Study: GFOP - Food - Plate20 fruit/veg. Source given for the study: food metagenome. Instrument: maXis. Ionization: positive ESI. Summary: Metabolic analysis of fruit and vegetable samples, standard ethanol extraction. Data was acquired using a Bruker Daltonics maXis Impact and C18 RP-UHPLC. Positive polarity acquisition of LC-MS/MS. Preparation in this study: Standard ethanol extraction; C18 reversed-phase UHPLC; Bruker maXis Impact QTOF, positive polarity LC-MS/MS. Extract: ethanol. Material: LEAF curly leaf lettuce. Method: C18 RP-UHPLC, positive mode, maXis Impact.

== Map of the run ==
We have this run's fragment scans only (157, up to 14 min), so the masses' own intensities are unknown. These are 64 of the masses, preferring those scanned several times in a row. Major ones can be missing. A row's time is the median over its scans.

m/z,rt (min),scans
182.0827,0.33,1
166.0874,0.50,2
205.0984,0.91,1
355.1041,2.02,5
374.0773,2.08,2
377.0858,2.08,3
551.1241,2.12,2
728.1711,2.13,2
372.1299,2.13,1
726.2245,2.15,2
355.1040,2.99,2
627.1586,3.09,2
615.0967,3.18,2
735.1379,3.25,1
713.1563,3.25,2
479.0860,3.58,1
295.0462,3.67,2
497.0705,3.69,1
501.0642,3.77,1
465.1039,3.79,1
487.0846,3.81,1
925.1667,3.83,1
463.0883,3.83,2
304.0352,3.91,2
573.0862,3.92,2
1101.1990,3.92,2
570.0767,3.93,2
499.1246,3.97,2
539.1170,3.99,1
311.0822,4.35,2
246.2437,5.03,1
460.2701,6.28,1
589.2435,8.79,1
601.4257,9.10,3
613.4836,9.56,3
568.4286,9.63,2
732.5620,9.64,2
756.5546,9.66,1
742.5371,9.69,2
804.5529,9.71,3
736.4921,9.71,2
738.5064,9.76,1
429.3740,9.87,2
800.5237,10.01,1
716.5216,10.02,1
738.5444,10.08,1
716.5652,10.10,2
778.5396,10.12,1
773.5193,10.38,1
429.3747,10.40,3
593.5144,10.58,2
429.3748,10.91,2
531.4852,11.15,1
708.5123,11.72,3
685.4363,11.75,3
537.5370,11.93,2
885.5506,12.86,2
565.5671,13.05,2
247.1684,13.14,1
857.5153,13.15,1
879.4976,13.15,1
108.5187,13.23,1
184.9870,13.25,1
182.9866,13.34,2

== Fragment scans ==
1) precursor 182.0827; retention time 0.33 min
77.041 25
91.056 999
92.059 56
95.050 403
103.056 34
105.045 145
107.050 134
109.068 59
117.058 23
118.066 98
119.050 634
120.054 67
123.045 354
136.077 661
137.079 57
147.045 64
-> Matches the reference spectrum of Tyrosine. Formula C9H11NO3, ion [M+H]+, structure NC(Cc1ccc(O)cc1)C(=O)O. The isomer 3-Hydroxyphenylalanine (NC(Cc1cccc(O)c1)C(=O)O) fits about as well. (Organic acids and derivatives > Carboxylic acids and derivatives).
Assigned peaks:
147.045 C9H7O2+ (loss of H2O + NH3)
136.077 C8H10NO+ (loss of CH2O2)
123.045 C7H7O2+ (loss of C2H5NO)
119.050 C8H7O+ (loss of CH5NO2)
118.066 C8H8N+ (loss of CH2O2 + H2O)
107.050 C7H7O+ (loss of C2H5NO2)
103.056 C8H7+ (loss of CH5NO3)
95.050 C6H7O+ (loss of C3H5NO2)
91.056 C7H7+ (loss of C2H5NO3)

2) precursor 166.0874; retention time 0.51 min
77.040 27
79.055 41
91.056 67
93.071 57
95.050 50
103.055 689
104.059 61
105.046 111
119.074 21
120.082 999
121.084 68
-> Level 2: Phenylalanine | C9H11NO2 | [M+H]+ | NC(Cc1ccccc1)C(=O)O Isomers are not excluded. (Carboxylic acids and derivatives).
Assigned peaks:
120.082 C8H10N+ phenylalanine immonium
103.055 C8H7+ (loss of CH5NO2)
95.050 C6H7O+ (loss of C3H5NO)
93.071 C7H9+ (*Cc1ccccc1)
91.056 C7H7+ benzyl/tropylium
79.055 C6H7+ (*c1ccccc1)

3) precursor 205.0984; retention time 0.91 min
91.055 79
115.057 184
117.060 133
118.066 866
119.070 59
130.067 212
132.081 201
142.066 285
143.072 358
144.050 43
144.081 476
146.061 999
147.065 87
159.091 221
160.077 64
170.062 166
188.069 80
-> Putatively Tryptophan (C11H12N2O2, [M+H]+): NC(Cc1c[nH]c2ccccc12)C(=O)O No standard was run, so an isomer is possible. Belongs to Organoheterocyclic compounds / Indoles and derivatives.
Assigned peaks:
170.062 C11H8NO+ (loss of H2O + NH3)
159.091 C10H11N2+ tryptophan immonium
146.061 C9H8NO+ (loss of C2H5NO)
144.081 C10H10N+ (loss of CH3NO2)
142.066 C10H8N+ (loss of CH5NO2)
132.081 C9H10N+ (*Cc1c[nH]c2ccccc12)
130.067 C9H8N+ indolylmethyl (quinolinium)
118.066 C8H8N+ (*c1c[nH]c2ccccc12)
91.055 C7H7+ (loss of C4H6N2O2)

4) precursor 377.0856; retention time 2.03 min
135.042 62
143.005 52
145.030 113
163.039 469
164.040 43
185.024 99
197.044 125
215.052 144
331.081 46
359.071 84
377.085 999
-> Tentative: Chlorogenic Acid (C16H18O9, [M+Na]+), O=C(C=Cc1ccc(O)c(O)c1)OC1CC(O)(C(=O)O)CC(O)C1O, or a close isomer. The isomer Cryptochlorogenic acid (O=C(C=Cc1ccc(O)c(O)c1)OC1C(O)CC(O)(C(=O)O)CC1O) fits about as well. (Organic oxygen compounds / Organooxygen compounds).
Assigned peaks:
377.085 C16H18NaO9+ precursor
215.052 C7H12NaO6+ (loss of C9H6O3)
145.030 C9H5O2+
135.042 C6H8NaO2+

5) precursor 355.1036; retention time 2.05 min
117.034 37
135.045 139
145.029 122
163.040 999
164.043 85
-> Appears at about the same time as scan 4, and together they fit one molecule, C16H18O9, as [M+Na]+ there and [M+H]+ here. [M+H]+, C16H18O9, C1(O)C(O)CC(O)(C(=O)O)CC1OC(=O)C=Cc1ccc(O)c(O)c1, Chlorogenic Acid [level 2] Ambiguous: Cryptochlorogenic acid (O=C(C=Cc1ccc(O)c(O)c1)OC1C(O)CC(O)(C(=O)O)CC1O) fits too. Compound class: Organooxygen compounds.
Assigned peaks:
163.040 C9H7O3+ (loss of C7H12O6)
145.029 C9H5O2+
135.045 C8H7O2+
117.034 C8H5O+

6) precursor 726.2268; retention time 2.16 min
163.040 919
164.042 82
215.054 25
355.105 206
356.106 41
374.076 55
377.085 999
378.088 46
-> Elutes with scan 4, and together they fit one molecule, C16H18O9, as [M+Na]+ there and [2M+NH4]+ here. Tentatively Chlorogenic Acid, O=C(C=Cc1ccc(O)c(O)c1)OC1CC(O)(C(=O)O)CC(O)C1O (C16H18O9, [2M+NH4]+). This ion alone may not settle the call. (p = 0.59).
Assigned peaks:
377.085 C25H13O4+
374.076 C14H16NO11+
355.105 C16H19O9+
163.040 C9H7O3+

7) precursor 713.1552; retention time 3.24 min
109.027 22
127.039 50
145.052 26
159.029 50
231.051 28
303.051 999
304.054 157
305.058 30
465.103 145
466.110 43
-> [M+H]+ of C30H32O20; a weak lead is O=C(O)CC(=O)OCC1OC(Oc2c(-c3ccc(OC4OC(CO)C(O)C(O)C4O)c(O)c3)oc3cc(O)cc(O)c3c2=O)C(O)C(O)C1O or something close to it. (p = 0.53). Likely class: Flavonoids.
Assigned peaks:
465.103 C21H21O12+
303.051 C15H11O7+
159.029 C6H7O5+
127.039 C6H7O3+
Ranked candidates for C30H32O20 [M+H]+:
0.13 O=C(O)CC(=O)OCC1OC(Oc2c(-c3ccc(OC4OC(CO)C(O)C(O)C4O)c(O)c3)oc3cc(O)cc(O)c3c2=O)C(O)C(O)C1O
0.87 none of these

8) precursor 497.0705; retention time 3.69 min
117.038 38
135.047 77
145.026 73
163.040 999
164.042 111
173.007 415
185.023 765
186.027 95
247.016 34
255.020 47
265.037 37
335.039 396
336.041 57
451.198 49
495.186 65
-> C22H18O12, seen as [M+Na]+; assigned to Chicoric acid, O=C(C=Cc1ccc(O)c(O)c1)OC(C(=O)O)C(OC(=O)C=Cc1ccc(O)c(O)c1)C(=O)O. (p = 0.93). Likely class: Carboxylic acids and derivatives.
Assigned peaks:
173.007 C4H6NaO6+
163.040 C9H7O3+ caffeoyl acylium
145.026 C7H6NaO2+
135.047 C8H7O2+ (*C=Cc1ccc(O)c(O)c1)
Ranked candidates for C22H18O12 [M+Na]+:
0.93 Chicoric acid, O=C(C=Cc1ccc(O)c(O)c1)OC(C(=O)O)C(OC(=O)C=Cc1ccc(O)c(O)c1)C(=O)O
0.07 none of these

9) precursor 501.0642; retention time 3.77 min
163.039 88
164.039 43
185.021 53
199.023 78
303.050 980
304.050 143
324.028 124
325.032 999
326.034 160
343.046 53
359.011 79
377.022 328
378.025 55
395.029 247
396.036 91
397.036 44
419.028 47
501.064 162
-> [M+Na]+ of C21H18O13; a weak lead is Quercetin-3-O-glucuronide, O=C(O)C1OC(Oc2c(-c3ccc(O)c(O)c3)oc3cc(O)cc(O)c3c2=O)C(O)C(O)C1O or something close to it. (p = 0.63). Likely class: Flavonoids.
Assigned peaks:
501.064 C21H18NaO13+ precursor
325.032 C15H10NaO7+ (loss of C6H8O6)
199.023 C6H8NaO6+
185.021 C9H6NaO3+
Ranked candidates for C21H18O13 [M+Na]+:
0.30 Quercetin-3-O-glucuronide, O=C(O)C1OC(Oc2c(-c3ccc(O)c(O)c3)oc3cc(O)cc(O)c3c2=O)C(O)C(O)C1O
0.07 Hypolaetin 8-glucuronide, O=C(O)C1OC(Oc2c(O)cc(O)c3c(=O)cc(-c4ccc(O)c(O)c4)oc23)C(O)C(O)C1O
0.05 O=C(O)C1OC(Oc2cc3oc(-c4ccc(O)c(O)c4)cc(=O)c3c(O)c2O)C(O)C(O)C1O
0.58 none of these

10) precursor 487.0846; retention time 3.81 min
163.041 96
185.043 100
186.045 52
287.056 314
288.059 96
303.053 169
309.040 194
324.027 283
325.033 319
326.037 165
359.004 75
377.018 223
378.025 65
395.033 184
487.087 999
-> [M+Na]+ of C21H20O12; probably Hyperoside, O=c1c(OC2OC(CO)C(O)C(O)C2O)c(-c2ccc(O)c(O)c2)oc2cc(O)cc(O)c12 or a near isomer. (p = 0.76). Likely class: Flavonoids.
Assigned peaks:
487.087 C21H20NaO12+ precursor
325.033 C15H10NaO7+ (loss of C6H10O5)
185.043 C6H10NaO5+
163.041 C9H7O3+

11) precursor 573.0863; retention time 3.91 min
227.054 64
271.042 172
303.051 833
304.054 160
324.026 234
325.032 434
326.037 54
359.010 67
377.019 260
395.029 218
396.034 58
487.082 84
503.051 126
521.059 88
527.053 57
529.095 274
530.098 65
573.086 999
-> [M+Na]+ of C24H22O15; probably Quercetin 3-O-malonylglucoside, O=C(O)CC(=O)OCC1OC(Oc2c(-c3ccc(O)c(O)c3)oc3cc(O)cc(O)c3c2=O)C(O)C(O)C1O or a near isomer. (p = 0.88). Likely class: Flavonoids.
Assigned peaks:
573.086 C24H22NaO15+ precursor
529.095 C23H22NaO13+ (loss of CO2)
377.019 C16H9O11+ (loss of C8H13NaO4)
325.032 C15H10NaO7+

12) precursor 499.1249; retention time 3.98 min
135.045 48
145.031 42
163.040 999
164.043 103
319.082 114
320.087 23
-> Level 2: Isochlorogenic acid A | C25H24O12 | [M+H-H2O]+ | O=C(C=Cc1ccc(O)c(O)c1)OC1CC(O)(C(=O)O)CC(OC(=O)C=Cc2ccc(O)c(O)c2)C1O The isomer Cynarin (O=C(C=Cc1ccc(O)c(O)c1)OC1CC(OC(=O)C=Cc2ccc(O)c(O)c2)(C(=O)O)CC(O)C1O) fits about as well. Compound class: Organic oxygen compounds / Organooxygen compounds.
Assigned peaks:
319.082 C16H15O7+ (loss of C9H8O4)
163.040 C9H7O3+
145.031 C9H5O2+
135.045 C8H7O2+

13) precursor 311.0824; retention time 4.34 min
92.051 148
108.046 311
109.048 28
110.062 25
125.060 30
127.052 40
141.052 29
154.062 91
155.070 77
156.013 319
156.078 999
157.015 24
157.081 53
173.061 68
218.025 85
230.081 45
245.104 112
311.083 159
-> [M+H]+ of C12H14N4O4S, probably Sulfadimethoxine, COc1cc(NS(=O)(=O)c2ccc(N)cc2)nc(OC)n1. (p = 0.79). Likely class: Benzene and substituted derivatives.
Assigned peaks:
311.083 C12H15N4O4S+ precursor
245.104 C12H13N4O2+ (loss of H2O2S)
218.025 C6H8N3O4S+ (*S(=O)(=O)Nc1cc(OC)nc(OC)n1)
156.078 C6H10N3O2+ (*Nc1cc(OC)nc(OC)n1)
156.013 C6H6NO2S+ (*S(=O)(=O)c1ccc(N)cc1)
154.062 C6H8N3O2+ (*Nc1cc(OC)nc(OC)n1)
127.052 C5H7N2O2+ (loss of C7H8N2O2S)
108.046 C6H6NO+
92.051 C6H6N+ (*c1ccc(N)cc1)
Ranked candidates for C12H14N4O4S [M+H]+:
0.79 Sulfadimethoxine, COc1cc(NS(=O)(=O)c2ccc(N)cc2)nc(OC)n1
0.09 sulphamoprine, COc1cc(OC)nc(NS(=O)(=O)c2ccc(N)cc2)n1
0.05 Sulfadoxine, COc1ncnc(NS(=O)(=O)c2ccc(N)cc2)c1OC
0.07 none of these

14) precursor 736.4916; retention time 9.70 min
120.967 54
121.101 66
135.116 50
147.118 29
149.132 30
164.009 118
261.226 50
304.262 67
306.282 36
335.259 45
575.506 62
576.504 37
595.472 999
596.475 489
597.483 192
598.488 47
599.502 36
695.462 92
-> phosphatidylethanolamine; PE 36:6; C41H70NO8P; [M+H]+. Only the total of carbons and double bonds is known.
Assigned peaks:
575.506 C37H67O4+ (loss of C4H4NO4P)
335.259 C21H35O3+
261.226 C18H29O+
121.101 C9H13+

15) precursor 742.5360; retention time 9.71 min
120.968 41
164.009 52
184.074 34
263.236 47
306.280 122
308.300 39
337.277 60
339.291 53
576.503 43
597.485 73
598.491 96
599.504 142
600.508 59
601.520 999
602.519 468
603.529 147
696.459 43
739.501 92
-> [M+H]+ of PE 36:3, C41H76NO8P. (p = 0.96).
Assigned peaks:
602.519 C38H68NO4+ (loss of C3H9O4P)
601.520 C39H69O4+ (loss of C2H8NO4P)
576.503 C36H66NO4+ (loss of C5H11O4P)
339.291 C21H39O3+
337.277 C21H37O3+
306.280 C20H36NO+
263.236 C18H31O+
120.968 C2H2O4P+

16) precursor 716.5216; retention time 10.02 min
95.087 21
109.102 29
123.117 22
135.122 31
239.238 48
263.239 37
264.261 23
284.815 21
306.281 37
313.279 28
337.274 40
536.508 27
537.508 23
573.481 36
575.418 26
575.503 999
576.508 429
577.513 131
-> Fragments are those of a phosphatidylethanolamine. Mass fits PE 34:2, C39H74NO8P, as [M+H]+. Only the total of carbons and double bonds is known.
Assigned peaks:
337.274 C21H37O3+
239.238 C16H31O+

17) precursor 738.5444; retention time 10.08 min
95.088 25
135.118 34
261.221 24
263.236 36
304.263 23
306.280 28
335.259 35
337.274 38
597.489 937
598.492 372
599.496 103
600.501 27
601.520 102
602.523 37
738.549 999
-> A weak lead: HexCer 34:1;O3, C40H77NO9, [M+Na]+. This ion alone may not settle the call. (p = 0.68)

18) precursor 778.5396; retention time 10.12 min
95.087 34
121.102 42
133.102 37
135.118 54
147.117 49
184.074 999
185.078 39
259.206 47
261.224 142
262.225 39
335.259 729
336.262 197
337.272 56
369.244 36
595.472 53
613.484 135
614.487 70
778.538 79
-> [M+H]+ of PC 36:6, C44H76NO8P (rule-based lipid annotation). Only the total of carbons and double bonds is known.
Assigned peaks:
778.538 C44H77NO8P+ precursor
335.259 C21H35O3+
261.224 C18H29O+
259.206 C18H27O+
184.074 C5H15NO4P+
147.117 C11H15+
135.118 C10H15+
121.102 C9H13+

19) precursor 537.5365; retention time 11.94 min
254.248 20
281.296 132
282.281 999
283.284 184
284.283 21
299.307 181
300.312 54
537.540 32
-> [M+H]+ of C34H68N2O2; a weak lead is N-[2-(hexadecanoylamino)ethyl]hexadecanamide, CCCCCCCCCCCCCCCC(=O)NCCNC(=O)CCCCCCCCCCCCCCC or something close to it. (p = 0.68). Likely class: Fatty Acyls.
Assigned peaks:
537.540 C34H69N2O2+ precursor
299.307 C18H39N2O+
282.281 C18H36NO+
281.296 C18H37N2+

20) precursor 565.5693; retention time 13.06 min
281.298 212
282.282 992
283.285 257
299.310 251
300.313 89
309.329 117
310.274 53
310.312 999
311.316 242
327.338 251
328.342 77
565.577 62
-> [M+H]+ of C36H72N2O2; probably N-[2-(hexadecanoylamino)ethyl]octadecanamide, CCCCCCCCCCCCCCCCCC(=O)NCCNC(=O)CCCCCCCCCCCCCCC or a near isomer. (p = 0.73). Likely class: Fatty Acyls.
Assigned peaks:
565.577 C36H73N2O2+ precursor
327.338 C20H43N2O+
310.312 C20H40NO+
310.274 C19H36NO2+
309.329 C20H41N2+
299.310 C18H39N2O+
282.282 C18H36NO+
281.298 C18H37N2+

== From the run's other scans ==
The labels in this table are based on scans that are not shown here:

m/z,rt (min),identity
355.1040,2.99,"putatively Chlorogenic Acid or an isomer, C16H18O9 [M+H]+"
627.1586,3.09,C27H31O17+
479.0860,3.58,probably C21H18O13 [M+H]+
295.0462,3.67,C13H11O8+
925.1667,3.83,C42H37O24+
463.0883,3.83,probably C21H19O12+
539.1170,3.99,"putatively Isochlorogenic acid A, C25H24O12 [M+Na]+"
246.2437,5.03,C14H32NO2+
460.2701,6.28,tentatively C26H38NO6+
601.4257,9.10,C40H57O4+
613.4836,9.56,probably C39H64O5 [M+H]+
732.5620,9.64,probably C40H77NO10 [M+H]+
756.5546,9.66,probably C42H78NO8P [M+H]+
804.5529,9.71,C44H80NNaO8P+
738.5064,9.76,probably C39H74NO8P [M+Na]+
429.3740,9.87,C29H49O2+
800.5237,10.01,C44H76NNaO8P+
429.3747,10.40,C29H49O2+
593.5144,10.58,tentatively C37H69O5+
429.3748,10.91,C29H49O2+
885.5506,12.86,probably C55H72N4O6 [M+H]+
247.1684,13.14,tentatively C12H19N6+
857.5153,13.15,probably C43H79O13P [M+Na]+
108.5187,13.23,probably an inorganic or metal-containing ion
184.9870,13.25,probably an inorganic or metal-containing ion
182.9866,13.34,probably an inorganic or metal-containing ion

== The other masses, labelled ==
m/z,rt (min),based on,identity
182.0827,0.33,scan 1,"putatively Tyrosine or an isomer, C9H11NO3 [M+H]+"
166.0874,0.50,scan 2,"putatively Phenylalanine, C9H11NO2 [M+H]+"
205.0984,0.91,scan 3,"putatively Tryptophan, C11H12N2O2 [M+H]+"
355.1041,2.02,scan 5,"putatively Chlorogenic Acid or an isomer, C16H18O9 [M+H]+"
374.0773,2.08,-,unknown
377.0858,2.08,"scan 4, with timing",probably [M+Na]+ of the molecule that gives 355.1041 (putatively Chlorogenic Acid or an isomer)
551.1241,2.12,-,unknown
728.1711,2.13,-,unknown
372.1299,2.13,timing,probably [M+NH4]+ of the molecule that gives 726.2245 (tentatively Chlorogenic Acid)
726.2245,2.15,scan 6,"tentatively Chlorogenic Acid, C16H18O9 [2M+NH4]+"
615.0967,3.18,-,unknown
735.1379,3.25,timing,probably [M+Na]+ of the molecule that gives 713.1563 (C30H32O20)
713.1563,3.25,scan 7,"tentatively O=C(O)CC(=O)OCC1OC(Oc2c(-c3ccc(OC4OC(CO)C(O)C(O)C4O)c(O)c3)oc3cc(O)cc(O)c3c2=O)C(O)C(O)C1O or an isomer, C30H32O20 [M+H]+"
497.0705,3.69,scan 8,"Chicoric acid, C22H18O12 [M+Na]+"
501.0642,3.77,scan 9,"tentatively Quercetin-3-O-glucuronide or an isomer, C21H18O13 [M+Na]+"
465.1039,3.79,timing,probably [M+H]+ of the molecule that gives 487.0846 (likely Hyperoside or an isomer)
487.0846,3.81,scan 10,"likely Hyperoside or an isomer, C21H20O12 [M+Na]+"
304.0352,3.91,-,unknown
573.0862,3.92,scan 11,"likely Quercetin 3-O-malonylglucoside or an isomer, C24H22O15 [M+Na]+"
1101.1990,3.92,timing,probably [2M+H]+ of the molecule that gives 573.0862 (likely Quercetin 3-O-malonylglucoside or an isomer)
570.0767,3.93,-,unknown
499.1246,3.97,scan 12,"putatively Isochlorogenic acid A or an isomer, C25H24O12 [M+H-H2O]+"
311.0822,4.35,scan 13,"likely Sulfadimethoxine, C12H14N4O4S [M+H]+, often an added standard"
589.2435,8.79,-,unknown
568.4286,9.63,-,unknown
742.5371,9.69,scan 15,"PE 36:3, C41H76NO8P [M+H]+"
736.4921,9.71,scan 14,"PE 36:6, C41H70NO8P [M+H]+"
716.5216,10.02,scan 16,"PE 34:2, C39H74NO8P [M+H]+"
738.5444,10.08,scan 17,"tentatively HexCer 34:1;O3, C40H77NO9 [M+Na]+"
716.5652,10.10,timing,probably [M+H]+ of the molecule that gives 738.5444 (tentatively HexCer 34:1;O3)
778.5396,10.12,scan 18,"PC 36:6, C44H76NO8P [M+H]+"
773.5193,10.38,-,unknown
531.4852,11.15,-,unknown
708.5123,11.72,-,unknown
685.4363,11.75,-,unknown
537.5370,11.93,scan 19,"tentatively N-[2-(hexadecanoylamino)ethyl]hexadecanamide or an isomer, C34H68N2O2 [M+H]+, usually a lab contaminant"
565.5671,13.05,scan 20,"likely N-[2-(hexadecanoylamino)ethyl]octadecanamide or an isomer, C36H72N2O2 [M+H]+, usually a lab contaminant"
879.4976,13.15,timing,probably [M+2Na-H]+ of the molecule that gives 857.5153 (C43H79O13P)

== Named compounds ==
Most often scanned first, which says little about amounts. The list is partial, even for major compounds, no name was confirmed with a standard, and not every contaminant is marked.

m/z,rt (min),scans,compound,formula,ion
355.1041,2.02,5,putatively Chlorogenic Acid or an isomer,C16H18O9,[M+H]+
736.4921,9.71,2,PE 36:6,C41H70NO8P,[M+H]+
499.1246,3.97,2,putatively Isochlorogenic acid A or an isomer,C25H24O12,[M+H-H2O]+
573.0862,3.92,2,likely Quercetin 3-O-malonylglucoside or an isomer,C24H22O15,[M+Na]+
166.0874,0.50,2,putatively Phenylalanine,C9H11NO2,[M+H]+
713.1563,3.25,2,tentatively O=C(O)CC(=O)OCC1OC(Oc2c(-c3ccc(OC4OC(CO)C(O)C(O)C4O)c(O)c3)oc3cc(O)cc(O)c3c2=O)C(O)C(O)C1O or an isomer,C30H32O20,[M+H]+
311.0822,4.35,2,"likely Sulfadimethoxine, often an added standard",C12H14N4O4S,[M+H]+
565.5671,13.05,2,"likely N-[2-(hexadecanoylamino)ethyl]octadecanamide or an isomer, usually a lab contaminant",C36H72N2O2,[M+H]+
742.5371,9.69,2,PE 36:3,C41H76NO8P,[M+H]+
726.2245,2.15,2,tentatively Chlorogenic Acid,C16H18O9,[2M+NH4]+
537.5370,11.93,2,"tentatively N-[2-(hexadecanoylamino)ethyl]hexadecanamide or an isomer, usually a lab contaminant",C34H68N2O2,[M+H]+
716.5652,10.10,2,tentatively HexCer 34:1;O3,C40H77NO9,probably [M+H]+
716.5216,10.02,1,PE 34:2,C39H74NO8P,[M+H]+
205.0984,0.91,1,putatively Tryptophan,C11H12N2O2,[M+H]+
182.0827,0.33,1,putatively Tyrosine or an isomer,C9H11NO3,[M+H]+
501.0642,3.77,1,tentatively Quercetin-3-O-glucuronide or an isomer,C21H18O13,[M+Na]+
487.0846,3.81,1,likely Hyperoside or an isomer,C21H20O12,[M+Na]+
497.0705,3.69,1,Chicoric acid,C22H18O12,[M+Na]+
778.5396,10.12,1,PC 36:6,C44H76NO8P,[M+H]+